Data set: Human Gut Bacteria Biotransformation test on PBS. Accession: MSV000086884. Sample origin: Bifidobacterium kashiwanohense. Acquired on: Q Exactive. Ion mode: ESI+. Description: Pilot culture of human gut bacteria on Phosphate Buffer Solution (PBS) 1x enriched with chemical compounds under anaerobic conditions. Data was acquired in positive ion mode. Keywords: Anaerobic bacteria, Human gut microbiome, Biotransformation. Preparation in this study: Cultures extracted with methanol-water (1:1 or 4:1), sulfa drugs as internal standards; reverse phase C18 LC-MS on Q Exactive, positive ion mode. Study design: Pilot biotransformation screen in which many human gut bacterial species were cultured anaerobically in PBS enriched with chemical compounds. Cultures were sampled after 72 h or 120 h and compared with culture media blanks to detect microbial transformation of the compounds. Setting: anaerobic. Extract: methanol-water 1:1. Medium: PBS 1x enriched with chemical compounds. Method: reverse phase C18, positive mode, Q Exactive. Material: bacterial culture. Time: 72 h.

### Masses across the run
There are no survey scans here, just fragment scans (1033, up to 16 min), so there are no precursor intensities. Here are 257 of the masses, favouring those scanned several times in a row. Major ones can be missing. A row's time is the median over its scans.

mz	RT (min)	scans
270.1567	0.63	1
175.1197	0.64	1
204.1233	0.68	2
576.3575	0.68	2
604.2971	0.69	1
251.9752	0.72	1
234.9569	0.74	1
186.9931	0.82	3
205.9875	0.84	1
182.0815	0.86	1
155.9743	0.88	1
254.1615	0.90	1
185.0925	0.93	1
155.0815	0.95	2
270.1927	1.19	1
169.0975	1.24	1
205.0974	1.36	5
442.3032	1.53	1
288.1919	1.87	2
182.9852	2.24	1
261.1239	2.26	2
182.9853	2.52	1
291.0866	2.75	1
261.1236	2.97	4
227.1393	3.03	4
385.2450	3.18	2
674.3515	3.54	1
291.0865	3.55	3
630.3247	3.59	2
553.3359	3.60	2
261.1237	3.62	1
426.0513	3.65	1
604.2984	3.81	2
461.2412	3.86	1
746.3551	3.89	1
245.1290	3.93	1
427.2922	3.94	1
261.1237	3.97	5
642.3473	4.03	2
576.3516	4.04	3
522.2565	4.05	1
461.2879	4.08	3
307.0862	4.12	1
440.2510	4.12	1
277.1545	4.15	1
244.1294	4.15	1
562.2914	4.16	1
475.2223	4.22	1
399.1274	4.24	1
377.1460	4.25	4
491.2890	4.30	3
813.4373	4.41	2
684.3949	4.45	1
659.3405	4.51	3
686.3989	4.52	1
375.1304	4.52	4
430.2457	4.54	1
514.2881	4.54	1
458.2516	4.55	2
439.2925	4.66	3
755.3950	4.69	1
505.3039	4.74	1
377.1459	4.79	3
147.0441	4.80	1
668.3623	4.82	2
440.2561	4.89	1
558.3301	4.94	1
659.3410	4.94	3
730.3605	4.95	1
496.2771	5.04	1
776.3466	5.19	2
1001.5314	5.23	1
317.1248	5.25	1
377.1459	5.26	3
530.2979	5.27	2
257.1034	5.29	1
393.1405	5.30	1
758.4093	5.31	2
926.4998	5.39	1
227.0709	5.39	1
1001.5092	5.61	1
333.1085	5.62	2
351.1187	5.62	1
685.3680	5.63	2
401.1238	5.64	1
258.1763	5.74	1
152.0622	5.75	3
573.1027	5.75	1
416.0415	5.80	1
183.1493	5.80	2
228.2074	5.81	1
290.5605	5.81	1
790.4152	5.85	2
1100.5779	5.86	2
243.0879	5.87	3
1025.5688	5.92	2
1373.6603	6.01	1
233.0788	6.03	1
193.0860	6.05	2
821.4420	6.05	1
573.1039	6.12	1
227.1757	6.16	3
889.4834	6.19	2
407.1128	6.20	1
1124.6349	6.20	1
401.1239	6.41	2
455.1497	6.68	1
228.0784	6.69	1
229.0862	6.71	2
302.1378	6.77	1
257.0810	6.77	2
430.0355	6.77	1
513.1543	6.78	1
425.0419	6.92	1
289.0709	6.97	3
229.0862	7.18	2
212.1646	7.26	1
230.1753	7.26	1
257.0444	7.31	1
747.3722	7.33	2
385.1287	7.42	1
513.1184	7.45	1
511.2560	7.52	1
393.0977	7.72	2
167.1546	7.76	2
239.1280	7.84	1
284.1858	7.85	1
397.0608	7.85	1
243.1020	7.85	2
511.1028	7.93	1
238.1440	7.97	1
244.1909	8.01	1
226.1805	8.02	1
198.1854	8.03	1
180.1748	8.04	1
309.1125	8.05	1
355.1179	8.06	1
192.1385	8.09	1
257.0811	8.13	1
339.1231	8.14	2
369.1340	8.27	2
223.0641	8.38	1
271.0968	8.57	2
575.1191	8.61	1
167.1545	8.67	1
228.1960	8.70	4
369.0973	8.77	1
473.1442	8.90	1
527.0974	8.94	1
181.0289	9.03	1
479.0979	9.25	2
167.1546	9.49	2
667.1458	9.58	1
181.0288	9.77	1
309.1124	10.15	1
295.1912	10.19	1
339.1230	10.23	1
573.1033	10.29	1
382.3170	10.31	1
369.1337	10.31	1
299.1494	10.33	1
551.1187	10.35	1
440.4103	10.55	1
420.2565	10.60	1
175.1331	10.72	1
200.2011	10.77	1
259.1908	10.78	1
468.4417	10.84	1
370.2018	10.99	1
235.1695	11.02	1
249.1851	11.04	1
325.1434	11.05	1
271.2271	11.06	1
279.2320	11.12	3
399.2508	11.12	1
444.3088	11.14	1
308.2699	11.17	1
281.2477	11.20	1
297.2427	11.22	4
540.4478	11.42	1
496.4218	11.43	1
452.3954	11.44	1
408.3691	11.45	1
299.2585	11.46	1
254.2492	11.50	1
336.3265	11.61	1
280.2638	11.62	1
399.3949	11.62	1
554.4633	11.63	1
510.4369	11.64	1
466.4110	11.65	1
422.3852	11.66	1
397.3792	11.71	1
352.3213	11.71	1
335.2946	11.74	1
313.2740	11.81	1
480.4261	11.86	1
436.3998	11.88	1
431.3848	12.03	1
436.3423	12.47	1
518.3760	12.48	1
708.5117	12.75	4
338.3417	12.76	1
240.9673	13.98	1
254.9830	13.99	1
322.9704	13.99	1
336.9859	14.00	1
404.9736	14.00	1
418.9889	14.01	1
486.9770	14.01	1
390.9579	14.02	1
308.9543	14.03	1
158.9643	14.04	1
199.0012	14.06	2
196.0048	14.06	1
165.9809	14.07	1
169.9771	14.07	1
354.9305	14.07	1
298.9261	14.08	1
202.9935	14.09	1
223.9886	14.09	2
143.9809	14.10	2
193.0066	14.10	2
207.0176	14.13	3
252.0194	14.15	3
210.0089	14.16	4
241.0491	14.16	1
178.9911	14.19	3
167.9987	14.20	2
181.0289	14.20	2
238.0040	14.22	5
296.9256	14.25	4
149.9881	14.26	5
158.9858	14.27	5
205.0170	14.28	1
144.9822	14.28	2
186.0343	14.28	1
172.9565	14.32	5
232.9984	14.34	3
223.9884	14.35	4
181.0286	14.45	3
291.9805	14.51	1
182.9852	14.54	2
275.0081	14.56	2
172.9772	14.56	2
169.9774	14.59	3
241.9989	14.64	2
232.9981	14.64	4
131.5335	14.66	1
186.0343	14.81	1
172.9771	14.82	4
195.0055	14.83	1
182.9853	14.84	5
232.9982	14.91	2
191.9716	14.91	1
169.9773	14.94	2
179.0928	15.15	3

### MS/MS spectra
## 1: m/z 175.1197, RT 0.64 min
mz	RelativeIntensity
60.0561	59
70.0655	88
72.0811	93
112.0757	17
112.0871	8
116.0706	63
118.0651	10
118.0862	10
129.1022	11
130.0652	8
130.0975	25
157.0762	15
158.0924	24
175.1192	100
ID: [M+H]+ of C6H14N4O2. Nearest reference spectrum Arginine, N=C(N)NCCCC(N)C(=O)O; the fit is partial, so an isomer is as likely. Belongs to Organic acids and derivatives / Carboxylic acids and derivatives.
Assigned peaks: 175.1192 C6H15N4O2+ (precursor) | 158.0924 C6H12N3O2+ loss of NH3 | 130.0975 C5H12N3O+ loss of CH3NO | 116.0706 C5H10NO2+ loss of CH5N3 | 112.0871 C5H10N3+ loss of CH5NO2 | 72.0811 C4H10N+ | 70.0655 C4H8N+

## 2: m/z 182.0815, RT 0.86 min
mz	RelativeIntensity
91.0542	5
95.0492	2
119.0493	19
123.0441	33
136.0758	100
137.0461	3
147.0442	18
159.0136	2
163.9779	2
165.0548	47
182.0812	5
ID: [M+H]+, C9H11NO3, NC(Cc1ccc(O)cc1)C(=O)O, Tyrosine [level 2]. (Carboxylic acids and derivatives).
Assigned peaks: 182.0812 C9H12NO3+ (precursor) | 165.0548 C9H9O3+ loss of NH3 | 147.0442 C9H7O2+ loss of H2O + NH3 | 136.0758 C8H10NO+ loss of CH2O2 | 123.0441 C7H7O2+ loss of C2H5NO | 119.0493 C8H7O+ loss of CH5NO2 | 95.0492 C6H7O+ loss of C3H5NO2 | 91.0542 C7H7+ loss of C2H5NO3

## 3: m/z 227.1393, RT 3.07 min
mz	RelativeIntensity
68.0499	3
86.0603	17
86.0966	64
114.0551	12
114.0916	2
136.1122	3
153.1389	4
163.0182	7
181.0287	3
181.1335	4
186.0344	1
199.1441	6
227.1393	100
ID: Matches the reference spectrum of cyclo(L-Leu-L-4-Hyp). Formula C11H18N2O3, ion [M+H]+, structure CC(C)CC1NC(=O)C2CC(O)CN2C1=O. No standard was run, so an isomer is possible. Compound class: Organic acids and derivatives > Carboxylic acids and derivatives.
Assigned peaks: 227.1393 C11H19N2O3+ (precursor) | 199.1441 C10H19N2O2+ loss of CO | 181.1335 C10H17N2O+ loss of CH2O2 | 153.1389 C9H17N2+ loss of C2H2O3 | 136.1122 C9H14N+ loss of C2H5NO3 | 114.0916 C6H12NO+ | 114.0551 C5H8NO2+ | 86.0966 C5H12N+ | 86.0603 C4H8NO+ | 68.0499 C4H6N+

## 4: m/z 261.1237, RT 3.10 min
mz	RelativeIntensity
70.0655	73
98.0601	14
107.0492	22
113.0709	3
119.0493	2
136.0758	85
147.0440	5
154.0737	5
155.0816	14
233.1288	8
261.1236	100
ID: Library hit: cyclo(tyrosyl-prolyl); C14H16N2O3; [M+H]+; O=C1C(Cc2ccc(O)cc2)N=C(O)C2CCCN12. (Organic acids and derivatives / Carboxylic acids and derivatives).
Assigned peaks: 261.1236 C14H17N2O3+ (precursor) | 233.1288 C13H17N2O2+ loss of CO | 155.0816 C7H11N2O2+ from *C1N=C(O)C2CCCN2C1=O | 147.0440 C9H7O2+ | 136.0758 C8H10NO+ tyrosine immonium | 119.0493 C8H7O+ | 113.0709 C5H9N2O+ | 107.0492 C7H7O+ hydroxybenzyl | 98.0601 C5H8NO+ | 70.0655 C4H8N+ pyrrolinium (proline/pyrrolidine immonium)

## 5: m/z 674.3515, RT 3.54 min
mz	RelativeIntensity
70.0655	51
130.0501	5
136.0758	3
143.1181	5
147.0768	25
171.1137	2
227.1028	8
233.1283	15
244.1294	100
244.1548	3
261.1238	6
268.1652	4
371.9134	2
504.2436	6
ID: [M+H]+ of C32H47N7O9; a weak lead is CC(N)C(=O)NC(C(=O)N1CCCC1C(=O)NC(Cc1ccc(O)cc1)C(=O)N1CCCC1C(=O)NC(CCC(N)=O)C(=O)O)C(C)C or something close to it. Class: Carboxylic acids and derivatives.
Assigned peaks: 261.1238 C14H17N2O3+ | 244.1294 C10H18N3O4+ | 233.1283 C13H17N2O2+ | 227.1028 C10H15N2O4+ | 147.0768 C5H11N2O3+ | 143.1181 C7H15N2O+ | 130.0501 C5H8NO3+ | 70.0655 C4H8N+

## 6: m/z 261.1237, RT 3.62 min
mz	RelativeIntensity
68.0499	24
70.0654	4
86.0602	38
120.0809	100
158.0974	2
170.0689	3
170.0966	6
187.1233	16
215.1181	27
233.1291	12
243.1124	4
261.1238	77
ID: [M+H]+ of C14H16N2O3; probably cyclo(-L-Phe-D-6-Hyp), O=C1C(Cc2ccccc2)N=C(O)C2(O)CCCN12 or a near isomer. Class: Carboxylic acids and derivatives.
Assigned peaks: 261.1238 C14H17N2O3+ (precursor) | 243.1124 C14H15N2O2+ loss of H2O | 233.1291 C13H17N2O2+ loss of CO | 215.1181 C13H15N2O+ loss of CH2O2 | 187.1233 C12H15N2+ loss of C2H2O3 | 170.0966 C12H12N+ loss of C2H5NO3 | 120.0809 C8H10N+ | 86.0602 C4H8NO+ | 68.0499 C4H6N+

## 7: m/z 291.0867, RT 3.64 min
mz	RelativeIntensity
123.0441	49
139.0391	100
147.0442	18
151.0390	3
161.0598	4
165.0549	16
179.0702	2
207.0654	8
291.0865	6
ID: epicatechin, C15H14O6, [M+H]+, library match (level 2). SMILES Oc1cc(O)c2c(c1)OC(c1ccc(O)c(O)c1)C(O)C2 Ambiguous: 3`,4,4`,5,7-Pentahydroxyflavan (Oc1cc(O)c2c(c1)OC(c1ccc(O)c(O)c1)CC2O) fits too. Compound class: Phenylpropanoids and polyketides / Flavonoids.
Assigned peaks: 291.0865 C15H15O6+ (precursor) | 207.0654 C11H11O4+ loss of C4H4O2 | 179.0702 C10H11O3+ | 165.0549 C9H9O3+ | 161.0598 C10H9O2+ | 151.0390 C8H7O3+ | 147.0442 C9H7O2+ | 139.0391 C7H7O3+ | 123.0441 C7H7O2+

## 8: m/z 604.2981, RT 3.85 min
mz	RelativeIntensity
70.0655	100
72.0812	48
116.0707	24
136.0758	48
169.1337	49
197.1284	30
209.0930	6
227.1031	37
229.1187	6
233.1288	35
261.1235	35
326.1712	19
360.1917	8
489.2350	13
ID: [M+H]+ of C29H41N5O9; probably beta-casochemotide-1, CC(C)C(NC(=O)C1CCCN1C(=O)C(N)Cc1ccc(O)cc1)C(=O)NC(CCC(=O)O)C(=O)N1CCCC1C(=O)O or a near isomer. Class: Polypeptides.
Assigned peaks: 489.2350 C24H33N4O7+ | 360.1917 C19H26N3O4+ | 326.1712 C15H24N3O5+ | 261.1235 C14H17N2O3+ | 233.1288 C13H17N2O2+ | 229.1187 C10H17N2O4+ | 227.1031 C10H15N2O4+ | 209.0930 C10H13N2O3+ | 197.1284 C10H17N2O2+ | 169.1337 C9H17N2O+ | 136.0758 C8H10NO+ | 116.0707 C5H10NO2+ | 72.0812 C4H10N+ | 70.0655 C4H8N+

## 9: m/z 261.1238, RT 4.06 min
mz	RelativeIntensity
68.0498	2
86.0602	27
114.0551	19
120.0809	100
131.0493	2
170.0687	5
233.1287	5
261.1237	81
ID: Level 3: C14H16N2O3 | [M+H]+ | cyclo(Phe-4-Hyp) or isomer | O=C1C(Cc2ccccc2)NC(=O)C2CC(O)CN12. (Organic acids and derivatives / Carboxylic acids and derivatives).
Assigned peaks: 261.1237 C14H17N2O3+ (precursor) | 233.1287 C13H17N2O2+ loss of CO | 131.0493 C9H7O+ | 120.0809 C8H10N+ | 114.0551 C5H8NO2+

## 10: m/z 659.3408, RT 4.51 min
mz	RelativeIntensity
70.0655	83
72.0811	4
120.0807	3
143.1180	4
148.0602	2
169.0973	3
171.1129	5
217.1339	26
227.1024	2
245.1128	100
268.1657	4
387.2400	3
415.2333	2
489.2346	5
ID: [M+H]+ of C32H46N6O9; probably CC(NC(=O)C(N)C(C)C)C(=O)N1CCCC1C(=O)NC(Cc1ccccc1)C(=O)N1CCCC1C(=O)NC(CCC(=O)O)C(=O)O or a near isomer. Class: Carboxylic acids and derivatives.
Assigned peaks: 489.2346 C24H33N4O7+ | 268.1657 C13H22N3O3+ | 245.1128 C10H17N2O5+ | 217.1339 C13H17N2O+ | 171.1129 C8H15N2O2+ | 70.0655 C4H8N+

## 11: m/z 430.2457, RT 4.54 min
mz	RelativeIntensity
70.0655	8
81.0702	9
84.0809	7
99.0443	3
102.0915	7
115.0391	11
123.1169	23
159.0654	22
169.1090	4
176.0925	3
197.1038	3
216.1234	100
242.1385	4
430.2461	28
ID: [M+H]+ of C21H35NO8, probably COC(=O)CCC(=O)OCCN1C(C)(C)CC(OC(=O)CCC(=O)OC)CC1(C)C. Class: Carboxylic acids and derivatives.
Ranked candidates for C21H35NO8 [M+H]+: COC(=O)CCC(=O)OCCN1C(C)(C)CC(OC(=O)CCC(=O)OC)CC1(C)C: 0.77 | other: 0.23
Assigned peaks: 430.2461 C21H36NO8+ (precursor) | 216.1234 C10H18NO4+ | 159.0654 C7H11O4+ from *CCOC(=O)CCC(=O)OC | 123.1169 C9H15+ | 115.0391 C5H7O3+ from *C(=O)CCC(=O)OC | 102.0915 C5H12NO+ | 84.0809 C5H10N+ tetrahydropyridinium (piperidine type) | 81.0702 C6H9+ | 70.0655 C4H8N+

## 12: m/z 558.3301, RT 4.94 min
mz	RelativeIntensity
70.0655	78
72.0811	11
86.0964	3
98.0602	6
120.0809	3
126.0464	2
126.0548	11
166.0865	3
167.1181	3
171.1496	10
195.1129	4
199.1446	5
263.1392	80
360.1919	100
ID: [M+H]+ of C29H43N5O6; probably CC(C)C(N)C(=O)NC(C(=O)N1CCCC1C(=O)N1CCCC1C(=O)NC(Cc1ccccc1)C(=O)O)C(C)C or a near isomer. Class: Polypeptides.
Assigned peaks: 360.1919 C19H26N3O4+ | 263.1392 C14H19N2O3+ | 199.1446 C10H19N2O2+ | 195.1129 C10H15N2O2+ | 171.1496 C9H19N2O+ | 126.0548 C6H8NO2+ | 98.0602 C5H8NO+ | 72.0811 C4H10N+ | 70.0655 C4H8N+

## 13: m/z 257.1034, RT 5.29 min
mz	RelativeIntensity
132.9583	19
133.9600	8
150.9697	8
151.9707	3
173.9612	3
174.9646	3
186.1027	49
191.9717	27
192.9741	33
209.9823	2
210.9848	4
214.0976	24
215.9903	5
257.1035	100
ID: [M+H]+ of C13H12N4O2, probably Lumiflavin, Cc1cc2nc3c(O)nc(=O)nc-3n(C)c2cc1C.

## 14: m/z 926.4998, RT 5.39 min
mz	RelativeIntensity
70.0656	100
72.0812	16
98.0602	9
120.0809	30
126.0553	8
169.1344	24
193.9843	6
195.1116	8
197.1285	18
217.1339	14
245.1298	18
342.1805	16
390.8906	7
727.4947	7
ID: [M+H]+ of C45H67N9O12; a weak lead is CCC(C)C(NC(=O)C(Cc1ccccc1)NC(=O)C1CCCN1C(=O)C1CCCN1C(=O)C(N)C(C)C)C(=O)NC(CCC(N)=O)C(=O)N1CCCC1C(=O)NC(CCC(=O)O)C(=O)O or something close to it.
Ranked candidates for C45H67N9O12 [M+H]+: CCC(C)C(NC(=O)C(Cc1ccccc1)NC(=O)C1CCCN1C(=O)C1CCCN1C(=O)C(N)C(C)C)C(=O)NC(CCC(N)=O)C(=O)N1CCCC1C(=O)NC(CCC(=O)O)C(=O)O: 0.15 | CC(C)CC(NC(=O)C(Cc1ccccc1)NC(=O)C1CCCN1C(=O)C1CCCN1C(=O)C(N)C(C)C)C(=O)NC(CCC(N)=O)C(=O)N1CCCC1C(=O)NC(CCC(=O)O)C(=O)O (in silico): 0.04 | other: 0.81
Assigned peaks: 217.1339 C13H17N2O+ | 197.1285 C10H17N2O2+ | 169.1344 C9H17N2O+ | 126.0553 C6H8NO2+ | 120.0809 C8H10N+ | 98.0602 C5H8NO+ | 72.0812 C4H10N+ | 70.0656 C4H8N+

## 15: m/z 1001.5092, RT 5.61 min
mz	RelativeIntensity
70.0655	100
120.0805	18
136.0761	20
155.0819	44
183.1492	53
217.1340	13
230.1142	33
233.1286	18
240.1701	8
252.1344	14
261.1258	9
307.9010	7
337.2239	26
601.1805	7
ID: [M+H]+ of C50H68N10O12; a weak lead is CCC(C)C(NC(=O)C1CCCN1C(=O)CNC(=O)C1CCCN1C(=O)C(Cc1ccccc1)NC(=O)C1CCCN1C(=O)C(N)Cc1ccc(O)cc1)C(=O)N1CCCC1C(=O)NC(CC(N)=O)C(=O)O or something close to it.
Ranked candidates for C50H68N10O12 [M+H]+: CCC(C)C(NC(=O)C1CCCN1C(=O)CNC(=O)C1CCCN1C(=O)C(Cc1ccccc1)NC(=O)C1CCCN1C(=O)C(N)Cc1ccc(O)cc1)C(=O)N1CCCC1C(=O)NC(CC(N)=O)C(=O)O: 0.41 | other: 0.59
Assigned peaks: 337.2239 C17H29N4O3+ | 252.1344 C12H18N3O3+ | 240.1701 C12H22N3O2+ | 233.1286 C13H17N2O2+ | 217.1340 C13H17N2O+ | 183.1492 C10H19N2O+ | 155.0819 C7H11N2O2+ | 136.0761 C8H10NO+ | 120.0805 C8H10N+ | 70.0655 C4H8N+

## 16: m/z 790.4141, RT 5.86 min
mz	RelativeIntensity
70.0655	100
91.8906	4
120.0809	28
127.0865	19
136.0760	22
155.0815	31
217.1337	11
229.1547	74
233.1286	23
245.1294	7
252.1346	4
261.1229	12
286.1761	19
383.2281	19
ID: [M+H]+ of C41H55N7O9; a weak lead is CCC(C)C(NC(=O)C1CCCN1C(=O)CNC(=O)C1CCCN1C(=O)C(Cc1ccccc1)NC(=O)C1CCCN1C(=O)C(N)Cc1ccc(O)cc1)C(=O)O or something close to it.
Assigned peaks: 383.2281 C17H35O9+ | 286.1761 C13H24N3O4+ | 261.1229 C14H17N2O3+ | 252.1346 C12H18N3O3+ | 245.1294 C14H17N2O2+ | 233.1286 C13H17N2O2+ | 229.1547 C11H21N2O3+ | 217.1337 C13H17N2O+ | 155.0815 C7H11N2O2+ | 136.0760 C8H10NO+ | 127.0865 C6H11N2O+ | 120.0809 C8H10N+ | 70.0655 C4H8N+

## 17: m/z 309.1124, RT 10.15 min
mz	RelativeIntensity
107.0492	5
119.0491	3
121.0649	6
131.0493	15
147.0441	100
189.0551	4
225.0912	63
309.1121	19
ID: Neutral formula C19H16O4 ([M+H]+); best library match Bisdemethoxycurcumin, SMILES c1cc(C=CC(=O)CC(=O)C=Cc2ccc(O)cc2)ccc1O. Alternative with the same formula: 5-hydroxy-1,7-bis(4-hydroxyphenyl)hepta-1,4,6-trien-3-one (O=C(C=Cc1ccc(O)cc1)C=C(O)C=Cc1ccc(O)cc1). Belongs to Diarylheptanoids.
Assigned peaks: 309.1121 C19H17O4+ (precursor) | 225.0912 C15H13O2+ loss of C4H4O2 | 189.0551 C11H9O3+ | 147.0441 C9H7O2+ | 131.0493 C9H7O+ | 121.0649 C8H9O+ | 119.0491 C8H7O+ | 107.0492 C7H7O+

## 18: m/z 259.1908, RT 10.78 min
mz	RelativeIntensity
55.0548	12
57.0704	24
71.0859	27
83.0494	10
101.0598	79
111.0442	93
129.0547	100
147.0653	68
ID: [M+H]+ of C14H26O4; probably Mono(2-ethylhexyl) adipate, CCCCC(CC)COC(=O)CCCCC(=O)O or a near isomer. Class: Fatty Acyls.
Ranked candidates for C14H26O4 [M+H]+: Mono(2-ethylhexyl) adipate, CCCCC(CC)COC(=O)CCCCC(=O)O: 0.40 | Diisobutyl adipate, CC(C)COC(=O)CCCCC(=O)OCC(C)C: 0.04 | other: 0.56
Assigned peaks: 147.0653 C6H11O4+ | 129.0547 C6H9O3+ | 111.0442 C6H7O2+ | 101.0598 C5H9O2+ | 83.0494 C5H7O+ | 71.0859 C5H11+ | 57.0704 C4H9+ | 55.0548 C4H7+

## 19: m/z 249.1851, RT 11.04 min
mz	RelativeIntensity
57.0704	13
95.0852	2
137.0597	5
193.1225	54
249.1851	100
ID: [M+H]+ of C16H24O2, probably 3',5'-Bis(tert-butyl)-4'-hydroxyacetophenone, CC(=O)c1cc(C(C)(C)C)c(O)c(C(C)(C)C)c1.
Ranked candidates for C16H24O2 [M+H]+: 3',5'-Bis(tert-butyl)-4'-hydroxyacetophenone, CC(=O)c1cc(C(C)(C)C)c(O)c(C(C)(C)C)c1: 0.76 | 1-(3,5-ditert-butyl-2-hydroxyphenyl)ethanone, CC(=O)c1cc(C(C)(C)C)cc(C(C)(C)C)c1O: 0.03 | 7-tert-butyl-2,2,8-trimethyl-3,4-dihydrochromen-6-ol, Cc1c2c(cc(O)c1C(C)(C)C)CCC(C)(C)O2: 0.03 | other: 0.18
Assigned peaks: 249.1851 C16H25O2+ (precursor) | 193.1225 C12H17O2+ from *c1cc(C(C)=O)cc(C(C)(C)C)c1O | 137.0597 C8H9O2+ | 57.0704 C4H9+ from *C(C)(C)C

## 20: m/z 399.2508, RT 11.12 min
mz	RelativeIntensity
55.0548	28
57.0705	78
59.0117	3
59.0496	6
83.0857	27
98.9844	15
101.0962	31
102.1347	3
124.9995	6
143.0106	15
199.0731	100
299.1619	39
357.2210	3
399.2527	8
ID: Tri(butoxyethyl)phosphate, CCCCOCCOP(=O)(OCCOCCCC)OCCOCCCC; C18H39O7P, [M+H]+. No standard was run. Class: Organic phosphoric acids and derivatives.
Ranked candidates for C18H39O7P [M+H]+: Tri(butoxyethyl)phosphate, CCCCOCCOP(=O)(OCCOCCCC)OCCOCCCC: 0.97 | other: 0.03
Assigned peaks: 399.2527 C18H40O7P+ (precursor) | 299.1619 C12H28O6P+ from *OP(=O)(OCCOCCCC)OCCOCCCC | 199.0731 C6H16O5P+ | 143.0106 C2H8O5P+ | 124.9995 C2H6O4P+ | 101.0962 C6H13O+ from *CCOCCCC | 98.9844 H4O4P+ | 83.0857 C6H11+ | 59.0496 C3H7O+ | 57.0705 C4H9+ from *CCCC | 55.0548 C4H7+

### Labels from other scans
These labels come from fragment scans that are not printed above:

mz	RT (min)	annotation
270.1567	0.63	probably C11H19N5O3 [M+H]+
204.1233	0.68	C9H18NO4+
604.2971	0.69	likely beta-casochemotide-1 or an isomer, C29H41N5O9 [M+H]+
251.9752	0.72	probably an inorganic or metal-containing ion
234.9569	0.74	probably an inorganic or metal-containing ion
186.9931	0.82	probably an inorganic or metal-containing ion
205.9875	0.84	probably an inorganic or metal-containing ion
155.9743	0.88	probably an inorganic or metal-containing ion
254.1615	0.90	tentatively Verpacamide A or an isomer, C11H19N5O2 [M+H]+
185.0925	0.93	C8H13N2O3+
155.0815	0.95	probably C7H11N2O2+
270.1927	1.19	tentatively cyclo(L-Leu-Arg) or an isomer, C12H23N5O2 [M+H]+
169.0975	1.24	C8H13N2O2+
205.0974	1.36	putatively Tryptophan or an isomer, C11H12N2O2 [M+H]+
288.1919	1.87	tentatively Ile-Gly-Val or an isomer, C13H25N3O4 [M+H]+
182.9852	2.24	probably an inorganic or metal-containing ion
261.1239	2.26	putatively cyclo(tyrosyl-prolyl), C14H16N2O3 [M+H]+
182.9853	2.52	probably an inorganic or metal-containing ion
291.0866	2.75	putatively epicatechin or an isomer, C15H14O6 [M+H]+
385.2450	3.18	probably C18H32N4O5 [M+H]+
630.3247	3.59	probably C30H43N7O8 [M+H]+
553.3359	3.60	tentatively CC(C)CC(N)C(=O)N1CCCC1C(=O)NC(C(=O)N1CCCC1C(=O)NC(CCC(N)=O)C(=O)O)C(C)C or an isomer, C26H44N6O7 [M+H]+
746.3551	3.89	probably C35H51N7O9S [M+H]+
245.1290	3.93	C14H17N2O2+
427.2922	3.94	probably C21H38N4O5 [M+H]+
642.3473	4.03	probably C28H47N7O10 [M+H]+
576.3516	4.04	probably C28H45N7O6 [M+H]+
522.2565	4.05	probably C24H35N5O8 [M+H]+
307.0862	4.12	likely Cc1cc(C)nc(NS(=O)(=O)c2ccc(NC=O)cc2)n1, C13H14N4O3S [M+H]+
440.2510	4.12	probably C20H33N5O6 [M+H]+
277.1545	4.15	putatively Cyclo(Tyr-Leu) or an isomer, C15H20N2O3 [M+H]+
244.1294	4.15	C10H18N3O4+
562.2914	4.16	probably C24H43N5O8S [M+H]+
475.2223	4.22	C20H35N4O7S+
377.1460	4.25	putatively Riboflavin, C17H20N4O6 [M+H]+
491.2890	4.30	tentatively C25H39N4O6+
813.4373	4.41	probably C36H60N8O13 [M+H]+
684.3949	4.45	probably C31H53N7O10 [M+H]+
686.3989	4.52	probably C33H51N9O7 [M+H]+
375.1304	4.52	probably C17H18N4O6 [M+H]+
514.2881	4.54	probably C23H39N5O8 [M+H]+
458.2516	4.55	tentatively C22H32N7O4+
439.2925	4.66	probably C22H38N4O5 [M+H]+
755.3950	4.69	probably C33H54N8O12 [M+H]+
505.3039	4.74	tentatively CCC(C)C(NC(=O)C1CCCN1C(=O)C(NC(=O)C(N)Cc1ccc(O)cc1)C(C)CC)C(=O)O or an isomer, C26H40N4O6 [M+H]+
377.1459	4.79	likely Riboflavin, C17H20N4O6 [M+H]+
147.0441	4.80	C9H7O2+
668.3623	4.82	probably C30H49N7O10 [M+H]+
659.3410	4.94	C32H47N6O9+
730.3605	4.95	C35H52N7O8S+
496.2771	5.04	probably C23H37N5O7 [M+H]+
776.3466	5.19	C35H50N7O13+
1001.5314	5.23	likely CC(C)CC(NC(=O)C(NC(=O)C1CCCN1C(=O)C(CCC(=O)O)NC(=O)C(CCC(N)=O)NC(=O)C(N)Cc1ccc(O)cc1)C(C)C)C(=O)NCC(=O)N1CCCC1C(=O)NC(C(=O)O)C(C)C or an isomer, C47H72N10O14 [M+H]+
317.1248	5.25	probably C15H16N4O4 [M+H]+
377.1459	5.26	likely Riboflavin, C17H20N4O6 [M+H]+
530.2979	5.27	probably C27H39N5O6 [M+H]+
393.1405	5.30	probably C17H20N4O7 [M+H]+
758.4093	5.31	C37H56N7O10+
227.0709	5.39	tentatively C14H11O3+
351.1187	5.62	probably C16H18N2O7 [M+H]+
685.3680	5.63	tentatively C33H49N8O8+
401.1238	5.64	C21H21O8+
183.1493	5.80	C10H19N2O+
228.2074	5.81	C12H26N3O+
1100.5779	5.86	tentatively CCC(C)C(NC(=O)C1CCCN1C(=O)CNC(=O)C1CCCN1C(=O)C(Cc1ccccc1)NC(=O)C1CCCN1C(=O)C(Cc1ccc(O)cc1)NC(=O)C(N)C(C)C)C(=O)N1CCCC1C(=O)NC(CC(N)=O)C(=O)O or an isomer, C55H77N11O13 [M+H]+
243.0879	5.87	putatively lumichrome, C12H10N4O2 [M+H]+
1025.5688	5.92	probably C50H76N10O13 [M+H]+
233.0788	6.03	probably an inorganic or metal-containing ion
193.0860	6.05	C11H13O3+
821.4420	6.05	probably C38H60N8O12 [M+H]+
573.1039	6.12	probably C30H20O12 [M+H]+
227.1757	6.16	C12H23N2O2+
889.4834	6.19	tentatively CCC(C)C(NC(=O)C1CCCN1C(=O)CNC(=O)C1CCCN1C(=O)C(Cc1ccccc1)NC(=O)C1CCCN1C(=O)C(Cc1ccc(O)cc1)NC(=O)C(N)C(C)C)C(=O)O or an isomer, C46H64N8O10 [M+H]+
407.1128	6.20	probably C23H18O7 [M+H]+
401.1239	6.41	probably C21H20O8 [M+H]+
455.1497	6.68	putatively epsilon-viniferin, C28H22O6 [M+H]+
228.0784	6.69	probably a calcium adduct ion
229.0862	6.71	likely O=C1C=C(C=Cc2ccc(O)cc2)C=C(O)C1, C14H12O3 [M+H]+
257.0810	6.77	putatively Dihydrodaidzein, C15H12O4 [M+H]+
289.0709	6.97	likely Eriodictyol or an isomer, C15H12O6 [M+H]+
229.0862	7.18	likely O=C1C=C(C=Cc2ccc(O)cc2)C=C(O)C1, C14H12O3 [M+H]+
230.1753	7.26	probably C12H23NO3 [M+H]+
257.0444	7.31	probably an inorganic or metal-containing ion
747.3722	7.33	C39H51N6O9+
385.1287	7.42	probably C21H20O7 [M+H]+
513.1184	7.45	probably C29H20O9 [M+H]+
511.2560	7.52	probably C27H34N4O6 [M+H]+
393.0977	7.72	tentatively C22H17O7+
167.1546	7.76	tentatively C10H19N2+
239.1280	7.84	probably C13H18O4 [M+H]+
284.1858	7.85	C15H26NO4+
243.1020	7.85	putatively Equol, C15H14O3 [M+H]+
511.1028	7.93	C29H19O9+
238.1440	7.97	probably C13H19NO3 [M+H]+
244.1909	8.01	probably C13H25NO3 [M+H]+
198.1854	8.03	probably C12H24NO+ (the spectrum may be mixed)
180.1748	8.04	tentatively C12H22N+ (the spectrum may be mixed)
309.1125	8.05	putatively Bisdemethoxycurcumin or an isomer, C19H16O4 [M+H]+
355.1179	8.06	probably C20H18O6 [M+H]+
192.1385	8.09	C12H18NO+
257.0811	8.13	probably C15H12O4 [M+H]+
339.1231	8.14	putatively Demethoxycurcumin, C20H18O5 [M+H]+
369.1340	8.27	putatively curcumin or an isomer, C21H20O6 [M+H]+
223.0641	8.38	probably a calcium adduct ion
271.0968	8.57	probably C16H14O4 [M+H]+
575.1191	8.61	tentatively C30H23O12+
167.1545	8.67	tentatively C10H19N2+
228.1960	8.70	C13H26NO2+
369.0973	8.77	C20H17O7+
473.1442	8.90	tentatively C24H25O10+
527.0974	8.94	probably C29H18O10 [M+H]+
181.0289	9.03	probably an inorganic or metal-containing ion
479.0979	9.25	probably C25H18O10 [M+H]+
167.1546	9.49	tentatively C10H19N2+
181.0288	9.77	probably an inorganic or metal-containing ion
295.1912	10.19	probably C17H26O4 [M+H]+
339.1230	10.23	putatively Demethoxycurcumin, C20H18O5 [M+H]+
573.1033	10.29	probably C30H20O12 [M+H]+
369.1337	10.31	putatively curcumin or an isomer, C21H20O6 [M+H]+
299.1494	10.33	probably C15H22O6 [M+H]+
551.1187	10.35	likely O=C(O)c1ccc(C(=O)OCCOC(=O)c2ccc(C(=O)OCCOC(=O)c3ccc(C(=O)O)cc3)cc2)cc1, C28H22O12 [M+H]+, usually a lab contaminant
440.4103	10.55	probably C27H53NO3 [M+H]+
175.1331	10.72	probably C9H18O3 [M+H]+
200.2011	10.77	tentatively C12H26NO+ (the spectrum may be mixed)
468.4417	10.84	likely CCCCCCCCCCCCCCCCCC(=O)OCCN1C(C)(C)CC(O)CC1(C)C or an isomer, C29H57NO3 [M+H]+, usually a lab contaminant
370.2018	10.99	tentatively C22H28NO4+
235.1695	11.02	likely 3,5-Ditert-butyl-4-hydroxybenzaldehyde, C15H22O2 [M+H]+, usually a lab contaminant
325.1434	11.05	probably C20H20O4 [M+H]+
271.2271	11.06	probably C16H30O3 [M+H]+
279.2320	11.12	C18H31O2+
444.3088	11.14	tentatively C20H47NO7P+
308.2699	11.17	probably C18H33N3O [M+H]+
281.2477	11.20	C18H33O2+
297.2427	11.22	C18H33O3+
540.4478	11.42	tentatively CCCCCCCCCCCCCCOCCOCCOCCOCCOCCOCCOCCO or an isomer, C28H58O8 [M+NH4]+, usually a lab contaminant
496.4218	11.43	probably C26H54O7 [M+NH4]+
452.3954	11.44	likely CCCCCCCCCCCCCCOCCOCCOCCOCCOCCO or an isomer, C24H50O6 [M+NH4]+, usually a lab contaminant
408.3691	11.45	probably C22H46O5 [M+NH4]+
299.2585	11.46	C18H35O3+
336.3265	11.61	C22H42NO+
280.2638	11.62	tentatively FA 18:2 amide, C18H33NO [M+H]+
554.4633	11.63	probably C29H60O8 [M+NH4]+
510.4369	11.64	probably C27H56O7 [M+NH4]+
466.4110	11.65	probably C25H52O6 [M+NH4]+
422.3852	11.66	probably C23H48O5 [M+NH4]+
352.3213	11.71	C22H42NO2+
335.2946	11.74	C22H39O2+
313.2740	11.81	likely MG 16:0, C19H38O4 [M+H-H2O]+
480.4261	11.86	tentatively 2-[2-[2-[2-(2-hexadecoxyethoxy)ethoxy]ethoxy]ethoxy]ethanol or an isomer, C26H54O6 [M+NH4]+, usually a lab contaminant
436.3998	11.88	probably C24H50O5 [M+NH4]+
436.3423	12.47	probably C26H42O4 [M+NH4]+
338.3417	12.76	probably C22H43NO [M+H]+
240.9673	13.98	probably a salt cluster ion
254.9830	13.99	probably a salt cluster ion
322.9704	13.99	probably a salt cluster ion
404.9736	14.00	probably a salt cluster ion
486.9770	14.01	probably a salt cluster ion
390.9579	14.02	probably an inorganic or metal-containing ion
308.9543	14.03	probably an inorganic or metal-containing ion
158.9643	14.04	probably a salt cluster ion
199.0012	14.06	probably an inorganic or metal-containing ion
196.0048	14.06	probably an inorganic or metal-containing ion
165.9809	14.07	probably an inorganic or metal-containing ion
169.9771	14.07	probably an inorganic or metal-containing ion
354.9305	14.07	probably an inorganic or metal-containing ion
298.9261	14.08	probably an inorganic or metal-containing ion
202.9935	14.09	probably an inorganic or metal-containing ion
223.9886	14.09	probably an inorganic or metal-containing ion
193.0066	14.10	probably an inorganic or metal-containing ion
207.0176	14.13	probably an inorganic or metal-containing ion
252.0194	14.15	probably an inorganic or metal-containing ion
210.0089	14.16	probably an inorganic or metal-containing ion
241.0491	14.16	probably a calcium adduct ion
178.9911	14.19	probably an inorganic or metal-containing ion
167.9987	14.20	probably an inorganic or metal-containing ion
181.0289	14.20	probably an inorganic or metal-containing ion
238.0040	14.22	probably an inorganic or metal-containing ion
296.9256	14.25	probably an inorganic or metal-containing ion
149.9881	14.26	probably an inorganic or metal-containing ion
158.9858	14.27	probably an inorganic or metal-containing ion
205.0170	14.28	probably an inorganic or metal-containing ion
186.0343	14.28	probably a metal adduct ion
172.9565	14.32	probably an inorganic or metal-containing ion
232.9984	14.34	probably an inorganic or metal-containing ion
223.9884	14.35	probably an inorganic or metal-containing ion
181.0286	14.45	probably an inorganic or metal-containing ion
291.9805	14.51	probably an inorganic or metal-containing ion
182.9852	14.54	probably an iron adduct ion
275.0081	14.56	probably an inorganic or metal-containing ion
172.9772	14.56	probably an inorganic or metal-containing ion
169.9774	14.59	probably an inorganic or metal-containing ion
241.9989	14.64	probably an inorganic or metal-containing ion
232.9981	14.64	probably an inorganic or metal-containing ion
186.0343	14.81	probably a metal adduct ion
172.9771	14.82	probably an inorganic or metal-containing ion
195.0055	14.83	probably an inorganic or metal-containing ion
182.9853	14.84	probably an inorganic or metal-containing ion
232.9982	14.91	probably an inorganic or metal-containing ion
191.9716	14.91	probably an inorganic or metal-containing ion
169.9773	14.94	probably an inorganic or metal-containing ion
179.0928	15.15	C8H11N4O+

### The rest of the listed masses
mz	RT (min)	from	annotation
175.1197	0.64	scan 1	tentatively Arginine or an isomer, C6H14N4O2 [M+H]+
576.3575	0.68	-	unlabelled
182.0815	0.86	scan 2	putatively Tyrosine, C9H11NO3 [M+H]+
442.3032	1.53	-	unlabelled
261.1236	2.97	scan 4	putatively cyclo(tyrosyl-prolyl), C14H16N2O3 [M+H]+
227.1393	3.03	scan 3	putatively cyclo(L-Leu-L-4-Hyp) or an isomer, C11H18N2O3 [M+H]+
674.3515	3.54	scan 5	tentatively CC(N)C(=O)NC(C(=O)N1CCCC1C(=O)NC(Cc1ccc(O)cc1)C(=O)N1CCCC1C(=O)NC(CCC(N)=O)C(=O)O)C(C)C or an isomer, C32H47N7O9 [M+H]+
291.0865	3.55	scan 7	putatively epicatechin or an isomer, C15H14O6 [M+H]+
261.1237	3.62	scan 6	likely cyclo(-L-Phe-D-6-Hyp) or an isomer, C14H16N2O3 [M+H]+
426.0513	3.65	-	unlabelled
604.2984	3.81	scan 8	likely beta-casochemotide-1 or an isomer, C29H41N5O9 [M+H]+
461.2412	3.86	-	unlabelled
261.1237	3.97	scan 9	tentatively cyclo(Phe-4-Hyp) or an isomer, C14H16N2O3 [M+H]+
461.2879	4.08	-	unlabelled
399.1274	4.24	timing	probably [M+Na]+ of the molecule that gives 377.1460 (putatively Riboflavin)
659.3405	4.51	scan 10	likely CC(NC(=O)C(N)C(C)C)C(=O)N1CCCC1C(=O)NC(Cc1ccccc1)C(=O)N1CCCC1C(=O)NC(CCC(=O)O)C(=O)O or an isomer, C32H46N6O9 [M+H]+
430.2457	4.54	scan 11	likely COC(=O)CCC(=O)OCCN1C(C)(C)CC(OC(=O)CCC(=O)OC)CC1(C)C, C21H35NO8 [M+H]+, usually a lab contaminant
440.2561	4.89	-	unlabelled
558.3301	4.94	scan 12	likely CC(C)C(N)C(=O)NC(C(=O)N1CCCC1C(=O)N1CCCC1C(=O)NC(Cc1ccccc1)C(=O)O)C(C)C or an isomer, C29H43N5O6 [M+H]+
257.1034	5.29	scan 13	likely Lumiflavin, C13H12N4O2 [M+H]+
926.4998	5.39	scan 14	tentatively CCC(C)C(NC(=O)C(Cc1ccccc1)NC(=O)C1CCCN1C(=O)C1CCCN1C(=O)C(N)C(C)C)C(=O)NC(CCC(N)=O)C(=O)N1CCCC1C(=O)NC(CCC(=O)O)C(=O)O or an isomer, C45H67N9O12 [M+H]+
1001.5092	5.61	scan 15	tentatively CCC(C)C(NC(=O)C1CCCN1C(=O)CNC(=O)C1CCCN1C(=O)C(Cc1ccccc1)NC(=O)C1CCCN1C(=O)C(N)Cc1ccc(O)cc1)C(=O)N1CCCC1C(=O)NC(CC(N)=O)C(=O)O or an isomer, C50H68N10O12 [M+H]+
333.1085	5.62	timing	probably [M+H-H2O]+ of the molecule that gives 351.1187 (C16H18N2O7)
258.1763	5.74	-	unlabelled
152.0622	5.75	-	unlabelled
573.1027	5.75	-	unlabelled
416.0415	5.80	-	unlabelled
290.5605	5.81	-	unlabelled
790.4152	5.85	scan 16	tentatively CCC(C)C(NC(=O)C1CCCN1C(=O)CNC(=O)C1CCCN1C(=O)C(Cc1ccccc1)NC(=O)C1CCCN1C(=O)C(N)Cc1ccc(O)cc1)C(=O)O or an isomer, C41H55N7O9 [M+H]+
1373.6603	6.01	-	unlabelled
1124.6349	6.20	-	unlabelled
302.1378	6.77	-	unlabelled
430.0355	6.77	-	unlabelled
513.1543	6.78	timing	probably [2M+H]+ of the molecule that gives 257.0810 (putatively Dihydrodaidzein)
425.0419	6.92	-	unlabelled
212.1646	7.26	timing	probably [M+H-H2O]+ of the molecule that gives 230.1753 (C12H23NO3)
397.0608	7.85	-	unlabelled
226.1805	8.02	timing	probably [M+H-H2O]+ of the molecule that gives 244.1909 (C13H25NO3)
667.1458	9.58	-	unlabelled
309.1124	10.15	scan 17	putatively Bisdemethoxycurcumin or an isomer, C19H16O4 [M+H]+
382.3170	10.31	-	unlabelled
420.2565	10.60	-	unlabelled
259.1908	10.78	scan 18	likely Mono(2-ethylhexyl) adipate or an isomer, C14H26O4 [M+H]+, usually a lab contaminant
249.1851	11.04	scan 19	likely 3',5'-Bis(tert-butyl)-4'-hydroxyacetophenone, C16H24O2 [M+H]+, usually a lab contaminant
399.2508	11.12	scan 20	Tri(butoxyethyl)phosphate, C18H39O7P [M+H]+, usually a lab contaminant
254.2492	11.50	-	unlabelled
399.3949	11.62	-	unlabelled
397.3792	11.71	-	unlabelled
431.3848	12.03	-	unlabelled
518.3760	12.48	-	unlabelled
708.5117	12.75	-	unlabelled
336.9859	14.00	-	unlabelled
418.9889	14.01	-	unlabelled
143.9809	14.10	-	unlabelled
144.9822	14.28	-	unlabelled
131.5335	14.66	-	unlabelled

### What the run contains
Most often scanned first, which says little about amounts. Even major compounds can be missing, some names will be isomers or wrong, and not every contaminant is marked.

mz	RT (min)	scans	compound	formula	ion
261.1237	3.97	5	tentatively cyclo(Phe-4-Hyp) or an isomer	C14H16N2O3	[M+H]+
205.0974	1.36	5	putatively Tryptophan or an isomer	C11H12N2O2	[M+H]+
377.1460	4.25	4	putatively Riboflavin	C17H20N4O6	[M+H]+
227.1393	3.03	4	putatively cyclo(L-Leu-L-4-Hyp) or an isomer	C11H18N2O3	[M+H]+
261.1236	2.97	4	putatively cyclo(tyrosyl-prolyl)	C14H16N2O3	[M+H]+
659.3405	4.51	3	likely CC(NC(=O)C(N)C(C)C)C(=O)N1CCCC1C(=O)NC(Cc1ccccc1)C(=O)N1CCCC1C(=O)NC(CCC(=O)O)C(=O)O or an isomer	C32H46N6O9	[M+H]+
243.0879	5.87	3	putatively lumichrome	C12H10N4O2	[M+H]+
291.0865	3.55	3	putatively epicatechin or an isomer	C15H14O6	[M+H]+
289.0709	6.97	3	likely Eriodictyol or an isomer	C15H12O6	[M+H]+
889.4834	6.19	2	tentatively CCC(C)C(NC(=O)C1CCCN1C(=O)CNC(=O)C1CCCN1C(=O)C(Cc1ccccc1)NC(=O)C1CCCN1C(=O)C(Cc1ccc(O)cc1)NC(=O)C(N)C(C)C)C(=O)O or an isomer	C46H64N8O10	[M+H]+
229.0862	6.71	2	likely O=C1C=C(C=Cc2ccc(O)cc2)C=C(O)C1	C14H12O3	[M+H]+
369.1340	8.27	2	putatively curcumin or an isomer	C21H20O6	[M+H]+
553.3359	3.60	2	tentatively CC(C)CC(N)C(=O)N1CCCC1C(=O)NC(C(=O)N1CCCC1C(=O)NC(CCC(N)=O)C(=O)O)C(C)C or an isomer	C26H44N6O7	[M+H]+
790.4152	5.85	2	tentatively CCC(C)C(NC(=O)C1CCCN1C(=O)CNC(=O)C1CCCN1C(=O)C(Cc1ccccc1)NC(=O)C1CCCN1C(=O)C(N)Cc1ccc(O)cc1)C(=O)O or an isomer	C41H55N7O9	[M+H]+
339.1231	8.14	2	putatively Demethoxycurcumin	C20H18O5	[M+H]+
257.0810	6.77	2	putatively Dihydrodaidzein	C15H12O4	[M+H]+
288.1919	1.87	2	tentatively Ile-Gly-Val or an isomer	C13H25N3O4	[M+H]+
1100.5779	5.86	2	tentatively CCC(C)C(NC(=O)C1CCCN1C(=O)CNC(=O)C1CCCN1C(=O)C(Cc1ccccc1)NC(=O)C1CCCN1C(=O)C(Cc1ccc(O)cc1)NC(=O)C(N)C(C)C)C(=O)N1CCCC1C(=O)NC(CC(N)=O)C(=O)O or an isomer	C55H77N11O13	[M+H]+
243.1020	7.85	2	putatively Equol	C15H14O3	[M+H]+
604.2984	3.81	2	likely beta-casochemotide-1 or an isomer	C29H41N5O9	[M+H]+
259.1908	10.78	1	likely Mono(2-ethylhexyl) adipate or an isomer, usually a lab contaminant	C14H26O4	[M+H]+
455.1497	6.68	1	putatively epsilon-viniferin	C28H22O6	[M+H]+
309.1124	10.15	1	putatively Bisdemethoxycurcumin or an isomer	C19H16O4	[M+H]+
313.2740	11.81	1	likely MG 16:0	C19H38O4	[M+H-H2O]+
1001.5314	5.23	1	likely CC(C)CC(NC(=O)C(NC(=O)C1CCCN1C(=O)C(CCC(=O)O)NC(=O)C(CCC(N)=O)NC(=O)C(N)Cc1ccc(O)cc1)C(C)C)C(=O)NCC(=O)N1CCCC1C(=O)NC(C(=O)O)C(C)C or an isomer	C47H72N10O14	[M+H]+
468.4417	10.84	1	likely CCCCCCCCCCCCCCCCCC(=O)OCCN1C(C)(C)CC(O)CC1(C)C or an isomer, usually a lab contaminant	C29H57NO3	[M+H]+
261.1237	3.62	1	likely cyclo(-L-Phe-D-6-Hyp) or an isomer	C14H16N2O3	[M+H]+
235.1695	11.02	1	likely 3,5-Ditert-butyl-4-hydroxybenzaldehyde, usually a lab contaminant	C15H22O2	[M+H]+
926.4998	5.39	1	tentatively CCC(C)C(NC(=O)C(Cc1ccccc1)NC(=O)C1CCCN1C(=O)C1CCCN1C(=O)C(N)C(C)C)C(=O)NC(CCC(N)=O)C(=O)N1CCCC1C(=O)NC(CCC(=O)O)C(=O)O or an isomer	C45H67N9O12	[M+H]+
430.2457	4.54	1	likely COC(=O)CCC(=O)OCCN1C(C)(C)CC(OC(=O)CCC(=O)OC)CC1(C)C, usually a lab contaminant	C21H35NO8	[M+H]+
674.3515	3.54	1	tentatively CC(N)C(=O)NC(C(=O)N1CCCC1C(=O)NC(Cc1ccc(O)cc1)C(=O)N1CCCC1C(=O)NC(CCC(N)=O)C(=O)O)C(C)C or an isomer	C32H47N7O9	[M+H]+
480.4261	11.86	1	tentatively 2-[2-[2-[2-(2-hexadecoxyethoxy)ethoxy]ethoxy]ethoxy]ethanol or an isomer, usually a lab contaminant	C26H54O6	[M+NH4]+
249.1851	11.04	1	likely 3',5'-Bis(tert-butyl)-4'-hydroxyacetophenone, usually a lab contaminant	C16H24O2	[M+H]+
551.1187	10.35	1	likely O=C(O)c1ccc(C(=O)OCCOC(=O)c2ccc(C(=O)OCCOC(=O)c3ccc(C(=O)O)cc3)cc2)cc1, usually a lab contaminant	C28H22O12	[M+H]+
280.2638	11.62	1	tentatively FA 18:2 amide	C18H33NO	[M+H]+
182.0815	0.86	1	putatively Tyrosine	C9H11NO3	[M+H]+
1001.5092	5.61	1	tentatively CCC(C)C(NC(=O)C1CCCN1C(=O)CNC(=O)C1CCCN1C(=O)C(Cc1ccccc1)NC(=O)C1CCCN1C(=O)C(N)Cc1ccc(O)cc1)C(=O)N1CCCC1C(=O)NC(CC(N)=O)C(=O)O or an isomer	C50H68N10O12	[M+H]+
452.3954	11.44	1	likely CCCCCCCCCCCCCCOCCOCCOCCOCCOCCO or an isomer, usually a lab contaminant	C24H50O6	[M+NH4]+
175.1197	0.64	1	tentatively Arginine or an isomer	C6H14N4O2	[M+H]+
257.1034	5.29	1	likely Lumiflavin	C13H12N4O2	[M+H]+
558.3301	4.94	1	likely CC(C)C(N)C(=O)NC(C(=O)N1CCCC1C(=O)N1CCCC1C(=O)NC(Cc1ccccc1)C(=O)O)C(C)C or an isomer	C29H43N5O6	[M+H]+
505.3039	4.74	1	tentatively CCC(C)C(NC(=O)C1CCCN1C(=O)C(NC(=O)C(N)Cc1ccc(O)cc1)C(C)CC)C(=O)O or an isomer	C26H40N4O6	[M+H]+
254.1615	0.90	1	tentatively Verpacamide A or an isomer	C11H19N5O2	[M+H]+
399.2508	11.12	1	Tri(butoxyethyl)phosphate, usually a lab contaminant	C18H39O7P	[M+H]+
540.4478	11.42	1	tentatively CCCCCCCCCCCCCCOCCOCCOCCOCCOCCOCCOCCO or an isomer, usually a lab contaminant	C28H58O8	[M+NH4]+
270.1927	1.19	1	tentatively cyclo(L-Leu-Arg) or an isomer	C12H23N5O2	[M+H]+
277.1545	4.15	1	putatively Cyclo(Tyr-Leu) or an isomer	C15H20N2O3	[M+H]+
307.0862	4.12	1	likely Cc1cc(C)nc(NS(=O)(=O)c2ccc(NC=O)cc2)n1	C13H14N4O3S	[M+H]+